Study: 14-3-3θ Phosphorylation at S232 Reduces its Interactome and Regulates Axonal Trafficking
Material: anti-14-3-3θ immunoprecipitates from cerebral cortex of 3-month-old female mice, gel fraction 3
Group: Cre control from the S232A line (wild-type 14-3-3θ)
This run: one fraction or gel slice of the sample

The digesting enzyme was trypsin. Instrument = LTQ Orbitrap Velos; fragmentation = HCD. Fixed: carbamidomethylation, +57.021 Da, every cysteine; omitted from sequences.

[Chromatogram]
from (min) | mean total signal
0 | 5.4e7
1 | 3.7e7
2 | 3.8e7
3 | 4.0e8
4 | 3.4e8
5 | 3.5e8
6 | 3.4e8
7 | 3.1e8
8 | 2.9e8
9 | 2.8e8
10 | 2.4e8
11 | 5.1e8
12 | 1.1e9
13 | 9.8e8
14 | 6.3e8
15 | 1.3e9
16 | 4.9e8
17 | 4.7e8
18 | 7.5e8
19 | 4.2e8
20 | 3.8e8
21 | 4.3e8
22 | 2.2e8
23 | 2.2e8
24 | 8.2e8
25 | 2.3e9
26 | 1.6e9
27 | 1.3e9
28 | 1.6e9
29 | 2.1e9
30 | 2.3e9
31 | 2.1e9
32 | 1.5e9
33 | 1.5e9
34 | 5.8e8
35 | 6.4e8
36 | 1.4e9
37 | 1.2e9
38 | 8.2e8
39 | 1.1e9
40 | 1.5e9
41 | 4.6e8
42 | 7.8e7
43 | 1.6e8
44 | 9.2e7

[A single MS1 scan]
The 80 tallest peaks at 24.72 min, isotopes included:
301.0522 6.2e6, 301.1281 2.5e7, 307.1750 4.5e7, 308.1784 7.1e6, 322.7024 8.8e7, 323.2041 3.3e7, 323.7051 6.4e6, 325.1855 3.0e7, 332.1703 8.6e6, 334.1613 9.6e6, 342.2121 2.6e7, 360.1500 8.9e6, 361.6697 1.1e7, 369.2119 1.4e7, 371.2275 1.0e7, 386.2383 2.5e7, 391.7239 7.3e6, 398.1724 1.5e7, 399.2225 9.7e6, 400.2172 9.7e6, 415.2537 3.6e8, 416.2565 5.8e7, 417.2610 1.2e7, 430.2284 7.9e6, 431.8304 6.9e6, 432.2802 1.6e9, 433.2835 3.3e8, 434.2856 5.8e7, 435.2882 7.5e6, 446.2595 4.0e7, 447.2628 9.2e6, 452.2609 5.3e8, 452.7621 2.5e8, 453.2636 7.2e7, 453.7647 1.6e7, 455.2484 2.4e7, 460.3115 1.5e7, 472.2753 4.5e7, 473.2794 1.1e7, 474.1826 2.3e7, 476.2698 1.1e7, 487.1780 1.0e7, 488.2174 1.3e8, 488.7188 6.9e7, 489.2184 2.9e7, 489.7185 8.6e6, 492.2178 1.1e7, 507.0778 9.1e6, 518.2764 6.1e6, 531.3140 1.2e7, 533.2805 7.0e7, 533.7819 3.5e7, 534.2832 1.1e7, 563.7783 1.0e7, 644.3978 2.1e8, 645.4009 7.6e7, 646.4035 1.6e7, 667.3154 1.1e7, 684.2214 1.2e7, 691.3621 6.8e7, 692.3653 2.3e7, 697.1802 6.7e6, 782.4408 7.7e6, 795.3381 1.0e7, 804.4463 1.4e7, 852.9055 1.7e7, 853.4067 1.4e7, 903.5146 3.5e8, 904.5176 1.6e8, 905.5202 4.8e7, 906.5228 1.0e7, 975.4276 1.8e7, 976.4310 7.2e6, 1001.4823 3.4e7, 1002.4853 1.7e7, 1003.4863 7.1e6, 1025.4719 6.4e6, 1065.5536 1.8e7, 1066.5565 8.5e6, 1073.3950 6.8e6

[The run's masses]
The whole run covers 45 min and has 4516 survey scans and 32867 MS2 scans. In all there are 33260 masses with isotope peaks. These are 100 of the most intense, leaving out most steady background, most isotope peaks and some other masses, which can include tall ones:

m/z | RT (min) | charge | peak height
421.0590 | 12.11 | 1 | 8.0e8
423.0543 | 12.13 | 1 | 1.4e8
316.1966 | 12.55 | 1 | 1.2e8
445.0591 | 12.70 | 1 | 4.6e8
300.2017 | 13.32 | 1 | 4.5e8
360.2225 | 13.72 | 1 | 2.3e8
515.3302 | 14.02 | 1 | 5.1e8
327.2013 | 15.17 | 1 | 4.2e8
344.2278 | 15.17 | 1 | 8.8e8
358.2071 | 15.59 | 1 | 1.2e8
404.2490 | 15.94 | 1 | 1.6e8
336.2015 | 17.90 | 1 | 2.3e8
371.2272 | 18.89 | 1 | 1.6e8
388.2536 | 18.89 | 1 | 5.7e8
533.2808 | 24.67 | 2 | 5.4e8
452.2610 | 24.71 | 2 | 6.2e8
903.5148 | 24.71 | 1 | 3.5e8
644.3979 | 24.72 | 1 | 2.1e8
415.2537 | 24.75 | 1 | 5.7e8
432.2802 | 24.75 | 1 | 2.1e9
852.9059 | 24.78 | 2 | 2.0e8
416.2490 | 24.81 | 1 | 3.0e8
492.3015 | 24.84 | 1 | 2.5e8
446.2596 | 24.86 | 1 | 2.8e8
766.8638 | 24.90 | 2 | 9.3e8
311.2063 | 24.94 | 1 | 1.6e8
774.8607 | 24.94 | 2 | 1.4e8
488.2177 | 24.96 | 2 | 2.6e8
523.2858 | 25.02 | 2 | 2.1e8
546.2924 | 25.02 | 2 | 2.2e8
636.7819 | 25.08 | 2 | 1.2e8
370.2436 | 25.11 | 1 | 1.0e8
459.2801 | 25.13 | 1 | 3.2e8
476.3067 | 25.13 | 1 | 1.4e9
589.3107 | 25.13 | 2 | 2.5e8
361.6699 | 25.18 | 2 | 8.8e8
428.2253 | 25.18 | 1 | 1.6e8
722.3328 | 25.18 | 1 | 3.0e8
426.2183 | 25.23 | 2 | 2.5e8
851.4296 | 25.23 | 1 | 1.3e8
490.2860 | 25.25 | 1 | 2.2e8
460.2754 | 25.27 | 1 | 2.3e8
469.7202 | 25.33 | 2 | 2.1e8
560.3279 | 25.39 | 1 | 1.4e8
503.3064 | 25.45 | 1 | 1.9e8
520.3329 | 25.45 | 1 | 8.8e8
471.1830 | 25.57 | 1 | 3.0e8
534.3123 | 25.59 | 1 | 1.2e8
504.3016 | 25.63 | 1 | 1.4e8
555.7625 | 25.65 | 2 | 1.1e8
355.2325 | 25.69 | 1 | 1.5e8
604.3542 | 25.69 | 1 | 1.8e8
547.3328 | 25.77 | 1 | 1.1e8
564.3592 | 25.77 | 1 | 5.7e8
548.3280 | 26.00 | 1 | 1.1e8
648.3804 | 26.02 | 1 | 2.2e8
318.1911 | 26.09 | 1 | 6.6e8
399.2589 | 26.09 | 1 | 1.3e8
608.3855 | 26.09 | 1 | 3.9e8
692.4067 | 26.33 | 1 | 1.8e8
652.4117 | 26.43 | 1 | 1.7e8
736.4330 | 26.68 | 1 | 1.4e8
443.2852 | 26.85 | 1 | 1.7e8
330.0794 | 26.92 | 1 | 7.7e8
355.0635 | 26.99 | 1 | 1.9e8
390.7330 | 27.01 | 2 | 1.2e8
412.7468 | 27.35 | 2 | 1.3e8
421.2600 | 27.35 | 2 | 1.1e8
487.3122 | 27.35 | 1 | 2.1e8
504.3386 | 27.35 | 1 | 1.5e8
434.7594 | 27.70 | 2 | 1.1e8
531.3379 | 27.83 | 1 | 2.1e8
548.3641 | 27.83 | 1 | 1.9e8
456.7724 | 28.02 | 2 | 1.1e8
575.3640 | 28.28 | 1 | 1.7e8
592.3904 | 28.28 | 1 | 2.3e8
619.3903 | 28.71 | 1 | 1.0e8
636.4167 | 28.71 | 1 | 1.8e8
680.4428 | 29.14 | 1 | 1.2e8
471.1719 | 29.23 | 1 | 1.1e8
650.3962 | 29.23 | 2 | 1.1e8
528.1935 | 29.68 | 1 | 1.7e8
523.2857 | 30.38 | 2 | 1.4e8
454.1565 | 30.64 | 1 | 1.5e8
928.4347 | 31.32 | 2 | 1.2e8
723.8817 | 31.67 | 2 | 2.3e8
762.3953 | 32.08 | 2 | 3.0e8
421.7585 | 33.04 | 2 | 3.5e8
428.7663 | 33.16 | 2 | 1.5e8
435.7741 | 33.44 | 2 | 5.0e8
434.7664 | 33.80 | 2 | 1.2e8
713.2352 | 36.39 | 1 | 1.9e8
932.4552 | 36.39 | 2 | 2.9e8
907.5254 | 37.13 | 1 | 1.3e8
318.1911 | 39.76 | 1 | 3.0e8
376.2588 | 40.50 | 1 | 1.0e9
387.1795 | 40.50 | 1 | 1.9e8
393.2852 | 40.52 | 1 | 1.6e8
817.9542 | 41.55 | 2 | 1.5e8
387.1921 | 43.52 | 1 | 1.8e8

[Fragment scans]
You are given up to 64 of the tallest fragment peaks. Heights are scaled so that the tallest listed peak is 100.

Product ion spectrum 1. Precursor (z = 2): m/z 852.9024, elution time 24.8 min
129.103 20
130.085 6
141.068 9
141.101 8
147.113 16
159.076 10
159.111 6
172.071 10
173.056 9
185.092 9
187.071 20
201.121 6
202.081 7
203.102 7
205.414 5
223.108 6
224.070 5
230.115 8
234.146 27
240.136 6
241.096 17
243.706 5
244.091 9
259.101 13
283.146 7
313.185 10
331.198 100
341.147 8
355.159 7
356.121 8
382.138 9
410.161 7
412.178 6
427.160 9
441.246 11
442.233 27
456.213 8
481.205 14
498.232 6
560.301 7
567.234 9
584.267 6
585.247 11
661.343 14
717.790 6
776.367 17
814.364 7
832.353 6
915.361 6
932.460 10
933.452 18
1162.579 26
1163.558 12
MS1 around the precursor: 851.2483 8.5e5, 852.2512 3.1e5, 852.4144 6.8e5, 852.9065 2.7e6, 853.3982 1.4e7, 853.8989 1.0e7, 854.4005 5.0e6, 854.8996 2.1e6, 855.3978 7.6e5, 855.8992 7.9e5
Peak annotations: 147.11: y1, 234.15: y2, 331.20: y3, 560.30: y5, 661.34: y6, 776.37: y7, 932.46: y9, 187.07: b2, 244.09: b3, 129.10: y1-H2O, 130.09: y1-NH3, 313.19: y3-H2O, 441.25: y4-H2O, 442.23: y4-NH3, 427.16: b5-H2O, 159.08: a2, 172.07: internal GN, 173.06: internal DG, 185.09: internal PS, 201.12: internal VT, 202.08: internal NS, 203.10: internal TT, 230.12: internal TQ, 259.10: internal GNS
ID: ADGNSVTQGVDTTQPSK, probability 0.99

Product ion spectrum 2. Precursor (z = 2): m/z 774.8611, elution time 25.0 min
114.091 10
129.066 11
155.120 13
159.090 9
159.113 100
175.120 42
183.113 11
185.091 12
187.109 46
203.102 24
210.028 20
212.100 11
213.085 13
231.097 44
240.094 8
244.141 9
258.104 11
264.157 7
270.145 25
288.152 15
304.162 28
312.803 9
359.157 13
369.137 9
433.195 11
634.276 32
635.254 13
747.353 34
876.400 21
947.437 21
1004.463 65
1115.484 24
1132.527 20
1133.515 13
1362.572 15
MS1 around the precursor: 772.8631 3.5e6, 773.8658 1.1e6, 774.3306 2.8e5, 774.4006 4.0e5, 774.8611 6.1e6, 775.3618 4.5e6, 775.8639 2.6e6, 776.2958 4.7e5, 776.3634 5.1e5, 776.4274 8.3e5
Peak annotations: 175.12: y1, 304.16: y2, 634.28: y5, 747.35: y6, 876.40: y7, 947.44: y8, 1004.46: y9, 1132.53: y10, 187.11: b2, 288.15: b3, 1115.48: y10-NH3, 270.15: b3-H2O, 159.11: a2, 129.07: internal GA, 203.10: internal TE-CO, 213.09: internal TE-H2O, 231.10: internal TE, 359.16: internal TEQ
ID: SVTEQGAELSNEER, probability 0.99

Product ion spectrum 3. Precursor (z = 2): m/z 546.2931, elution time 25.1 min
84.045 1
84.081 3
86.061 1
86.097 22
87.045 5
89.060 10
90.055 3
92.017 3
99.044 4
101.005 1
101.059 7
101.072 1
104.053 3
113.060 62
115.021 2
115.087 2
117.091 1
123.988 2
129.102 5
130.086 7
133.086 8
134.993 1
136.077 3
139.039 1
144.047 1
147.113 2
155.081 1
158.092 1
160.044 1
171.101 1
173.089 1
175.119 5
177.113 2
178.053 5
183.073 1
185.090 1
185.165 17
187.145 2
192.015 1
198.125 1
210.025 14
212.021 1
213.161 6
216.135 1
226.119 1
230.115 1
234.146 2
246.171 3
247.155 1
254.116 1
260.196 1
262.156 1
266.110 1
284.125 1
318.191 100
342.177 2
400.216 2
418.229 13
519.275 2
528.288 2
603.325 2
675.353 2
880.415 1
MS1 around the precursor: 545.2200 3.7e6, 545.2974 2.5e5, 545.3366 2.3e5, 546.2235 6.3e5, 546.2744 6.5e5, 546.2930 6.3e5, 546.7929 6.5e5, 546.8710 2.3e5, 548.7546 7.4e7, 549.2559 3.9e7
Peak annotations: 147.11: y1, 234.15: y2, 418.23: y4, 519.28: y5, 213.16: b2, 129.10: y1-H2O, 130.09: y1-NH3, 216.14: y2-H2O, 400.22: y4-H2O, 185.17: a2, 84.05: Q-NH3 immonium, 84.08: K-NH3 immonium, 86.10: L/I immonium, 101.07: Q immonium, 104.05: M immonium
ID: IVMTQTPSSK, probability 0.98

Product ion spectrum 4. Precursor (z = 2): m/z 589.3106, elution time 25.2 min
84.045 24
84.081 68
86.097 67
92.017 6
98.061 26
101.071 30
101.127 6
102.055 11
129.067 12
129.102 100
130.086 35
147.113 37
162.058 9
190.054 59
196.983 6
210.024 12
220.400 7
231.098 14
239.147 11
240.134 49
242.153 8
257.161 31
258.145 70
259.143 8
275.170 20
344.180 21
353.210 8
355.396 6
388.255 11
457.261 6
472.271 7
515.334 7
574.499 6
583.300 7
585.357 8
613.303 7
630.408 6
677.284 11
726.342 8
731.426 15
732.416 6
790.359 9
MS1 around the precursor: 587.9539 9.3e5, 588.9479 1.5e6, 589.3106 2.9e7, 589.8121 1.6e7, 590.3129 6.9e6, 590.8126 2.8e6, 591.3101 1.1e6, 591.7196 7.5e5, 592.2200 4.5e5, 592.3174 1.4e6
Peak annotations: 147.11: y1, 275.17: y2, 388.26: y3, 731.43: y6, 190.05: b1, 677.28: b5, 790.36: b6, 129.10: y1-H2O, 130.09: y1-NH3, 257.16: y2-H2O, 258.15: y2-NH3, 162.06: a1, 344.18: internal TEL, 457.26: internal TELI, 84.05: E-H2O immonium, 84.08: K-NH3 immonium, 86.10: L/I immonium, 101.07: Q immonium, 102.06: E immonium
ID: [+42.0106]-M[+15.9949]EKTELIQK, probability 0.99

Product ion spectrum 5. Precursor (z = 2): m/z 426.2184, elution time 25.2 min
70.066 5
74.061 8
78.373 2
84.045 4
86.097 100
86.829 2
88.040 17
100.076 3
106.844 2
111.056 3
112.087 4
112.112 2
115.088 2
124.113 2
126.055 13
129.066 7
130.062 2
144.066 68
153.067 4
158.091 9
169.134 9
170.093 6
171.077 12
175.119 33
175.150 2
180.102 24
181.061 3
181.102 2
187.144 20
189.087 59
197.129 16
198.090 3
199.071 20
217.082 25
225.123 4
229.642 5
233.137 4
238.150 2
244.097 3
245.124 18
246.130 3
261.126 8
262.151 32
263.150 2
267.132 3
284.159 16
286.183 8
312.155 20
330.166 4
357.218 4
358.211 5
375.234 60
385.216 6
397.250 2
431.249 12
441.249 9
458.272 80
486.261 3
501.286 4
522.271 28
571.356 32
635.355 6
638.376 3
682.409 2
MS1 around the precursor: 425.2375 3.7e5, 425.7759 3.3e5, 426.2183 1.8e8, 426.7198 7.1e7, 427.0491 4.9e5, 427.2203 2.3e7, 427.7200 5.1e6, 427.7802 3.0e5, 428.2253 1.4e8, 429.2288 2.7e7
Peak annotations: 175.12: y1, 262.15: y2, 375.23: y3, 522.27: y4, 635.36: y5, 217.08: b2, 330.17: b3, 158.09: y1-NH3, 245.12: y2-NH3, 358.21: y3-NH3, 458.27: y4-CH4SO, 571.36: y5-CH4SO, 199.07: b2-H2O, 312.16: b3-H2O, 88.04: a1, 189.09: a2, 261.13: internal LM[+15.9949], 74.06: T immonium, 86.10: L/I immonium, 112.09: R-NH3 immonium
ID: DTLM[+15.9949]ISR, probability 0.98

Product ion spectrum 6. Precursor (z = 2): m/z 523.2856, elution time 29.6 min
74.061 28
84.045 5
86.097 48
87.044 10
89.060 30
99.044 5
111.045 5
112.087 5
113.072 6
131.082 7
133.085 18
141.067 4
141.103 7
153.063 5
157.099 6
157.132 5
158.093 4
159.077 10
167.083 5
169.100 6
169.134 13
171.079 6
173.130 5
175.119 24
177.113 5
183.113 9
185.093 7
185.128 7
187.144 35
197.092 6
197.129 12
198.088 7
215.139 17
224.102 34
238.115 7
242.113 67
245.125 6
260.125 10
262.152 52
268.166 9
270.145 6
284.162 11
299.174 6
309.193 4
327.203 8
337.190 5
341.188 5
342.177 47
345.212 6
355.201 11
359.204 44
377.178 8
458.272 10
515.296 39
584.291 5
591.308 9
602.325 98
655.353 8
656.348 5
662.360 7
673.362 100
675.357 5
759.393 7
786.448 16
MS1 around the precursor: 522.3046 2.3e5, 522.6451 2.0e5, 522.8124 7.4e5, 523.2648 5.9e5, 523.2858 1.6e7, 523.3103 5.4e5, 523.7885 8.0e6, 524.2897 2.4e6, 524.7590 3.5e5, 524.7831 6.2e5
Peak annotations: 175.12: y1, 262.15: y2, 359.20: y3, 458.27: y4, 515.30: y5, 602.33: y6, 673.36: y7, 337.19: y7(2+), 786.45: y8, 159.08: b2, 260.13: b3, 158.09: y1-NH3, 245.13: y2-NH3, 341.19: y3-H2O, 342.18: y3-NH3, 655.35: y7-H2O, 656.35: y7-NH3, 141.07: b2-H2O, 242.11: b3-H2O, 355.20: b4-H2O, 131.08: a2, 157.10: internal GV, 167.08: internal PS-H2O, 169.13: internal VP-CO, 185.09: internal PS, 185.13: internal LA, 187.14: internal TL-CO, 197.13: internal VP, 215.14: internal TL, 284.16: internal VPS, 74.06: T immonium, 86.10: L/I immonium, 112.09: R-NH3 immonium
ID: ASTLASGVPSR, probability 0.99

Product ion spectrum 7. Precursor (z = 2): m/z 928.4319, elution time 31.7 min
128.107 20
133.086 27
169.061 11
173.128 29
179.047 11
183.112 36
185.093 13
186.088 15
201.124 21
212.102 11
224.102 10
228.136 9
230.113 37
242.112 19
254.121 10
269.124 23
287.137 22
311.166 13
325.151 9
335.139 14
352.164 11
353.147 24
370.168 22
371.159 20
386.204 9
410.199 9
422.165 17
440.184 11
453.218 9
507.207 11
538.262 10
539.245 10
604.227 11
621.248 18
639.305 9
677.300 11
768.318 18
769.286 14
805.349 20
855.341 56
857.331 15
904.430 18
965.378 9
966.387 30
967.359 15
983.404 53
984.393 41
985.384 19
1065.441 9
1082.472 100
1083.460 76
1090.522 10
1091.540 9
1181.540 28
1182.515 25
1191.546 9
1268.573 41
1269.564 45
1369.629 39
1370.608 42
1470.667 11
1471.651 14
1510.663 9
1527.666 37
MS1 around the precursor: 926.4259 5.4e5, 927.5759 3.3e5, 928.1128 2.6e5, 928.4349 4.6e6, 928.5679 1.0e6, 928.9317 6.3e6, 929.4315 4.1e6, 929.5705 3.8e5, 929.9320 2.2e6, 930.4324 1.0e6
Peak annotations: 179.05: y1, 507.21: y4, 621.25: y5, 768.32: y6, 855.34: y7, 983.40: y8, 1082.47: y9, 1181.54: y10, 1268.57: y11, 1369.63: y12, 1470.67: y13, 1527.67: y14, 201.12: b2, 386.20: b4, 965.38: y8-H2O, 966.39: y8-NH3, 1065.44: y9-NH3, 1510.66: y14-NH3, 183.11: b2-H2O, 311.17: b3-H2O, 173.13: a2, 186.09: internal QG, 212.10: internal TQ-H2O, 228.14: internal VQ, 230.11: internal TQ, 269.12: internal TQG-H2O, 287.14: internal TQG
ID: VTQGTTSVVQSFNRGDC, probability 0.99

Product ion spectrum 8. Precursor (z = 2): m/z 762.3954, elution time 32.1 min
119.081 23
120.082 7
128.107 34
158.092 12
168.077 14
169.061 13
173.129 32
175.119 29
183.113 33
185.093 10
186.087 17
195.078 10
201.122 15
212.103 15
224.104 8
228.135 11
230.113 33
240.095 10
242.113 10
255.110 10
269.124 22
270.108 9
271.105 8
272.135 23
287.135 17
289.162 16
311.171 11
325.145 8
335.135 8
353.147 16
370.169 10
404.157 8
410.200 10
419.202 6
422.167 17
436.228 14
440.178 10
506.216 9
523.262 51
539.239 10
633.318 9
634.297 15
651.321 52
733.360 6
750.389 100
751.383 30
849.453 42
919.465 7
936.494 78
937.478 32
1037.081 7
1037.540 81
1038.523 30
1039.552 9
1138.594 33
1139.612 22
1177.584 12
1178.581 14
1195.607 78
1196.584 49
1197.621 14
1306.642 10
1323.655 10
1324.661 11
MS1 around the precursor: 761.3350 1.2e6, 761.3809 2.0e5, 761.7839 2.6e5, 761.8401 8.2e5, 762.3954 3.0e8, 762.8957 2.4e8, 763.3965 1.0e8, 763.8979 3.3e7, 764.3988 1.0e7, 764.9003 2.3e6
Relative to scan 7, this peptide measures about 332.07 Da lighter. Recurring here: scan 7's b2. Shifted by that mass: scan 7's y7 to 523.26 (y4 here), y8 to 651.32 (y5 here), y9 to 750.39 (y6 here), y10 to 849.45 (y7 here), y11 to 936.49 (y8 here).
Peak annotations: 175.12: y1, 289.16: y2, 436.23: y3, 523.26: y4, 651.32: y5, 750.39: y6, 849.45: y7, 936.49: y8, 1037.54: y9, 1138.59: y10, 1195.61: y11, 1323.66: y12, 201.12: b2, 158.09: y1-NH3, 272.14: y2-NH3, 419.20: y3-NH3, 633.32: y5-H2O, 634.30: y5-NH3, 733.36: y6-NH3, 919.47: y8-NH3, 1177.58: y11-H2O, 1178.58: y11-NH3, 1306.64: y12-NH3, 183.11: b2-H2O, 311.17: b3-H2O, 173.13: a2, 186.09: internal QG, 212.10: internal TQ-H2O, 228.14: internal VQ, 230.11: internal TQ, 269.12: internal TQG-H2O, 287.14: internal TQG, 120.08: F immonium, 1324.66: y12+i
ID: VTQGTTSVVQSFNR, probability 0.99

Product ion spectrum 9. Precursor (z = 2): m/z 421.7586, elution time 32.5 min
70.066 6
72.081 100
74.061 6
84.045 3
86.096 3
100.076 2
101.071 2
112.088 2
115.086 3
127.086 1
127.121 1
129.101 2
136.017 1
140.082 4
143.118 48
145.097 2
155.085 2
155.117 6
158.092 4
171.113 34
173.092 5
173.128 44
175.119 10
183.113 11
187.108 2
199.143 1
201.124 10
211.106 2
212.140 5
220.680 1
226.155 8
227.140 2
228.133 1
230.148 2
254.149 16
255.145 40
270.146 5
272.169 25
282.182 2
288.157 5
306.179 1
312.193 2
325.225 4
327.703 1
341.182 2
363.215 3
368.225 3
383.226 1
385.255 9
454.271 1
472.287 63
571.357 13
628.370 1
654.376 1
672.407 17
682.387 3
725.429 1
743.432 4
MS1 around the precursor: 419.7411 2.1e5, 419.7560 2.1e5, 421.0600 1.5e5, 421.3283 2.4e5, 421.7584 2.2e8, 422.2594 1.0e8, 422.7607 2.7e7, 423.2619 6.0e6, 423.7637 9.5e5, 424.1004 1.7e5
Peak annotations: 175.12: y1, 272.17: y2, 385.26: y3, 472.29: y4, 571.36: y5, 672.41: y6, 743.43: y7, 171.11: b2, 158.09: y1-NH3, 255.15: y2-NH3, 368.23: y3-NH3, 454.27: y4-H2O, 228.13: y4-NH3(2+), 327.70: y6-H2O(2+), 725.43: y7-H2O, 363.22: y7-H2O(2+), 254.15: b3-H2O, 143.12: a2, 145.10: internal AT-CO, 173.09: internal AT, 173.13: internal TV-CO, 183.11: internal TV-H2O, 187.11: internal VS, 201.12: internal TV, 270.15: internal TVS-H2O, 288.16: internal TVS, 70.07: P immonium, 72.08: V immonium, 74.06: T immonium, 86.10: L/I immonium, 112.09: R-NH3 immonium
ID: VATVSLPR, probability 0.99

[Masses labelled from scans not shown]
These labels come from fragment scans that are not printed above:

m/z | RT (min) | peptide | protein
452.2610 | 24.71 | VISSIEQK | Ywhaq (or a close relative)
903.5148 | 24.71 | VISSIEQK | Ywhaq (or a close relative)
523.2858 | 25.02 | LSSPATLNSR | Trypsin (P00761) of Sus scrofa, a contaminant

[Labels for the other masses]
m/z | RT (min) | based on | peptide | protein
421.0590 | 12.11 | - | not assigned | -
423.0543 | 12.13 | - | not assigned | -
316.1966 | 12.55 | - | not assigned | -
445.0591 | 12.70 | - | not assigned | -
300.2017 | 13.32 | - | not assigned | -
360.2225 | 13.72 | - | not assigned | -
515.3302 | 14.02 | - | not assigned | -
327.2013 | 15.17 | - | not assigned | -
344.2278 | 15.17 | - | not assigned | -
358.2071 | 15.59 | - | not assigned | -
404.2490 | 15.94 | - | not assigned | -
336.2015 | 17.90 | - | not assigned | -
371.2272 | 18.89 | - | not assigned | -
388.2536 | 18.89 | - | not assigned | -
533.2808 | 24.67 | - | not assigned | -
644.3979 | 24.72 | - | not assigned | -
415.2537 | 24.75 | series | probably a PEG-type polymer or detergent, in a series with steps of C2H4O | -
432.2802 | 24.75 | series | probably a PEG-type polymer or detergent, in a series with steps of C2H4O | -
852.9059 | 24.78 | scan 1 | ADGNSVTQGVDTTQPSK | -
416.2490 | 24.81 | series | probably a PEG-type polymer or detergent, in a series with steps of C2H4O | -
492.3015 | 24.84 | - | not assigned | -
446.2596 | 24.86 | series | probably a PEG-type polymer or detergent, in a series with steps of C2H4O | -
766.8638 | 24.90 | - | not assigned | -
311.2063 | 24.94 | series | probably a PEG-type polymer or detergent, in a series with steps of C2H4O | -
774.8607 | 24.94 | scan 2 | SVTEQGAELSNEER | Ywhaz
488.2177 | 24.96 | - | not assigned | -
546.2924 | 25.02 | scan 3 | IVMTQTPSSK | -
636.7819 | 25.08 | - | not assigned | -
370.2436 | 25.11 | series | probably a PEG-type polymer or detergent, in a series with steps of C2H4O | -
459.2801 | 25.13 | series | probably a PEG-type polymer or detergent, in a series with steps of C2H4O | -
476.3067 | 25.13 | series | probably a PEG-type polymer or detergent, in a series with steps of C2H4O | -
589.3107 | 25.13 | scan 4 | [+42.0106]-M[+15.9949]EKTELIQK | Ywhaq
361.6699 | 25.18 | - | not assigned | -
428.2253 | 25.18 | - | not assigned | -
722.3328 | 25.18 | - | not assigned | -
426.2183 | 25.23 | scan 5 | DTLM[+15.9949]ISR | -
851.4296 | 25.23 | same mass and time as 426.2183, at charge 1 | DTLM[+15.9949]ISR | -
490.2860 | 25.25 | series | probably a PEG-type polymer or detergent, in a series with steps of C2H4O | -
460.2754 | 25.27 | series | probably a PEG-type polymer or detergent, in a series with steps of C2H4O | -
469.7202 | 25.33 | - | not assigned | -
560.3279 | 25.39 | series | probably a PEG-type polymer or detergent, in a series with steps of C2H4O | -
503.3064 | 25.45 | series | probably a PEG-type polymer or detergent, in a series with steps of C2H4O | -
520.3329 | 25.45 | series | probably a PEG-type polymer or detergent, in a series with steps of C2H4O | -
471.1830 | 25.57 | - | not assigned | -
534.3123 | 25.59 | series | probably a PEG-type polymer or detergent, in a series with steps of C2H4O | -
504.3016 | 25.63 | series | probably a PEG-type polymer or detergent, in a series with steps of C2H4O | -
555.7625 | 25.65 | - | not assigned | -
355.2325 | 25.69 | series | probably a PEG-type polymer or detergent, in a series with steps of C2H4O | -
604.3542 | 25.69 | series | probably a PEG-type polymer or detergent, in a series with steps of C2H4O | -
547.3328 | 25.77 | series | probably a PEG-type polymer or detergent, in a series with steps of C2H4O | -
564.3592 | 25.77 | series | probably a PEG-type polymer or detergent, in a series with steps of C2H4O | -
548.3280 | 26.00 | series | probably a PEG-type polymer or detergent, in a series with steps of C2H4O | -
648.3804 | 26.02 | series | probably a PEG-type polymer or detergent, in a series with steps of C2H4O | -
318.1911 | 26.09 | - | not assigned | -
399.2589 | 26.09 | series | probably a PEG-type polymer or detergent, in a series with steps of C2H4O | -
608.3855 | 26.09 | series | probably a PEG-type polymer or detergent, in a series with steps of C2H4O | -
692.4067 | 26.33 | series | probably a PEG-type polymer or detergent, in a series with steps of C2H4O | -
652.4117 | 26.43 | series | probably a PEG-type polymer or detergent, in a series with steps of C2H4O | -
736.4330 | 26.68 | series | probably a PEG-type polymer or detergent, in a series with steps of C2H4O | -
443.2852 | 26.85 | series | probably a PEG-type polymer or detergent, in a series with steps of C2H4O | -
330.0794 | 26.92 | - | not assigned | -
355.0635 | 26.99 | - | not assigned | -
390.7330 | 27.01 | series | probably a PEG-type polymer or detergent, in a series with steps of C2H4O | -
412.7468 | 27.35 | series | probably a PEG-type polymer or detergent, in a series with steps of C2H4O | -
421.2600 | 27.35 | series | probably a PEG-type polymer or detergent, in a series with steps of C2H4O | -
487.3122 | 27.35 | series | probably a PEG-type polymer or detergent, in a series with steps of C2H4O | -
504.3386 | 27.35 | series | probably a PEG-type polymer or detergent, in a series with steps of C2H4O | -
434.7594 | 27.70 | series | probably a PEG-type polymer or detergent, in a series with steps of C2H4O | -
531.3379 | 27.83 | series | probably a PEG-type polymer or detergent, in a series with steps of C2H4O | -
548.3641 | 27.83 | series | probably a PEG-type polymer or detergent, in a series with steps of C2H4O | -
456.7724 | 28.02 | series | probably a PEG-type polymer or detergent, in a series with steps of C2H4O | -
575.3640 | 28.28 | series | probably a PEG-type polymer or detergent, in a series with steps of C2H4O | -
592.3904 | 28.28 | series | probably a PEG-type polymer or detergent, in a series with steps of C2H4O | -
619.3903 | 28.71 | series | probably a PEG-type polymer or detergent, in a series with steps of C2H4O | -
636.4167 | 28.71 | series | probably a PEG-type polymer or detergent, in a series with steps of C2H4O | -
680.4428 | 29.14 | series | probably a PEG-type polymer or detergent, in a series with steps of C2H4O | -
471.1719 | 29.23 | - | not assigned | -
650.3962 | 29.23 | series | probably a PEG-type polymer or detergent, in a series with steps of C2H4O | -
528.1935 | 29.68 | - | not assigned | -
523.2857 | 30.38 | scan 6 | ASTLASGVPSR | -
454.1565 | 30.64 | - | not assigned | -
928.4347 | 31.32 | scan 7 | VTQGTTSVVQSFNRGDC | -
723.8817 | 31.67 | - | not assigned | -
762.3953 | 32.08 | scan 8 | VTQGTTSVVQSFNR | -
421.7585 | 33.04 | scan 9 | VATVSLPR | Trypsin (P00761) of Sus scrofa, a contaminant
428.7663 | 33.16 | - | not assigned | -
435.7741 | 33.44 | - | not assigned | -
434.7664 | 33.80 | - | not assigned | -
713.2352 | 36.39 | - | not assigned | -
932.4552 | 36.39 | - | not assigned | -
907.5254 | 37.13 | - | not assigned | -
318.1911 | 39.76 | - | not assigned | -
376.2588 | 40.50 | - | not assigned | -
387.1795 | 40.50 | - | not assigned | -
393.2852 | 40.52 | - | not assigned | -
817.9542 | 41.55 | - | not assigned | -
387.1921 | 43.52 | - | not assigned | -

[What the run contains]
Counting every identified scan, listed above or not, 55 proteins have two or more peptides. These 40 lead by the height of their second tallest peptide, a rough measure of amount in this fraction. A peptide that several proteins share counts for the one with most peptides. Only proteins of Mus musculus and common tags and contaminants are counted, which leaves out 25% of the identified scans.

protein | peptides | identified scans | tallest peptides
14-3-3 protein theta (Ywhaq, P68254) | 38 | 400 | 6.2e8 2.5e8 2.1e8
Trypsin (P00761, Sus scrofa), a common contaminant | 15 | 108 | 3.5e8 2.1e8 9.7e7
14-3-3 protein zeta/delta (Ywhaz, P63101) | 21 | 209 | 1.4e8 9.8e7 6.3e7
Immunoglobulin G-binding protein G (spg, P06654, Streptococcus sp.), a common contaminant | 9 | 81 | 4.4e7 3.4e7 3.2e7
14-3-3 protein beta/alpha (Ywhab, Q9CQV8) | 12 | 60 | 2.7e7 2.5e7 9.1e6
Complement C1q subcomponent subunit C (C1qc, Q02105) | 8 | 60 | 9.3e7 2.2e7 1.8e7
Complement C1q subcomponent subunit B (C1qb, P14106) | 6 | 28 | 8.6e7 1.7e7 1.5e7
IgE L chain kappa (A0A0D5ZY64) | 8 | 25 | 3.1e7 1.5e7 5.9e6
14-3-3 protein gamma (Ywhag, P61982) | 10 | 49 | 2.6e7 1.2e7 8.7e6
Isoform 4 of Myelin basic protein (Mbp, P04370-4) | 4 | 17 | 1.6e7 8.6e6 2.0e6
Myelin basic protein (Mbp, P04370) | 10 | 56 | 2.3e7 8.1e6 8.0e6
Keratin, type II cytoskeletal 1 (KRT1, P04264, Homo sapiens), a common contaminant | 18 | 36 | 2.0e7 7.2e6 6.2e6
14-3-3 protein epsilon (Ywhae, P62259) | 10 | 46 | 8.3e6 6.1e6 5.0e6
Complement C1q subcomponent subunit A (C1qa, P98086) | 5 | 21 | 4.3e7 5.8e6 3.8e6
Actin, cytoplasmic 2 (Actg1, P63260) (or a close relative) | 15 | 39 | 5.5e6 4.9e6 3.7e6
Keratin, type I cytoskeletal 10 (KRT10, P13645, Homo sapiens), a common contaminant | 19 | 52 | 4.7e6 4.0e6 4.0e6
Tubulin alpha-1A chain (Tuba1a, P68369) (or a close relative) | 9 | 15 | 4.9e6 3.7e6 1.9e6
Tubulin beta-2A chain (Tubb2a, Q7TMM9) | 12 | 38 | 3.3e6 3.0e6 1.8e6
Keratin, type I cytoskeletal 9 (KRT9, P35527, Homo sapiens), a common contaminant | 8 | 24 | 5.6e6 3.0e6 2.5e6
Anti-human Langerin 2G3 lambda chain (G0YP42) | 4 | 5 | 3.9e6 2.7e6 6.7e5
Immunoglobulin heavy constant gamma 2B (Ighg2b, P01867) | 4 | 10 | 2.5e6 2.2e6 1.2e6
Keratin, type II cytoskeletal 2 epidermal (KRT2, P35908, Homo sapiens), a common contaminant | 9 | 21 | 3.3e6 2.1e6 1.3e6
14-3-3 protein eta (Ywhah, P68510) | 7 | 18 | 3.9e6 1.9e6 1.6e6
ADP/ATP translocase 1 (Slc25a4, P48962) | 7 | 14 | 2.6e6 1.6e6 8.1e5
Glyceraldehyde-3-phosphate dehydrogenase (Gapdh, P16858) | 8 | 20 | 5.7e6 1.4e6 1.4e6
Myelin proteolipid protein (Plp1, P60202) | 3 | 5 | 8.5e6 1.4e6 8.2e5
F-actin-capping protein subunit alpha-2 (Capza2, P47754) | 2 | 4 | 3.1e6 1.4e6
Calcium/calmodulin-dependent protein kinase type II subunit alpha (Camk2a, P11798) | 6 | 10 | 2.1e6 1.2e6 9.5e5
Tubulin beta-4B chain (Tubb4b, P68372) (or a close relative) | 3 | 7 | 1.3e6 1.2e6 9.5e5
Tubulin beta-5 chain (Tubb5, P99024) | 2 | 3 | 1.2e6 1.1e6
Immunoglobulin kappa variable 12-44 (Igkv12-44, A0A140T8M2) | 2 | 2 | 1.5e6 1.1e6
ATP synthase F(1) complex subunit gamma, mitochondrial (Atp5f1c, Q91VR2) | 4 | 6 | 1.1e6 1.0e6 9.6e5
Guanine nucleotide-binding protein G(I)/G(S)/G(T) subunit beta-2 (Gnb2, P62880) (or a close relative) | 2 | 3 | 1.3e6 9.5e5
Keratin, type II cytoskeletal 5 (KRT5, P13647, Homo sapiens), a common contaminant | 2 | 2 | 2.0e6 9.3e5
Ras-related protein Rab-3A (Rab3a, P63011) | 2 | 3 | 1.0e6 9.2e5
Cofilin-1 (Cfl1, P18760) | 2 | 3 | 2.5e6 8.7e5
Immunoglobulin kappa variable 4-57 (Igkv4-57, A0A0A6YYE7) | 3 | 4 | 1.5e6 8.5e5 6.3e5
Tubulin alpha-4A chain (Tuba4a, P68368) | 2 | 3 | 9.7e5 8.5e5
Microtubule-associated protein 2 (Map2, P20357) | 3 | 3 | 3.4e6 8.4e5 7.0e5
ATP synthase peripheral stalk subunit OSCP, mitochondrial (Atp5po, Q9DB20) | 5 | 9 | 7.0e5 6.6e5 4.5e5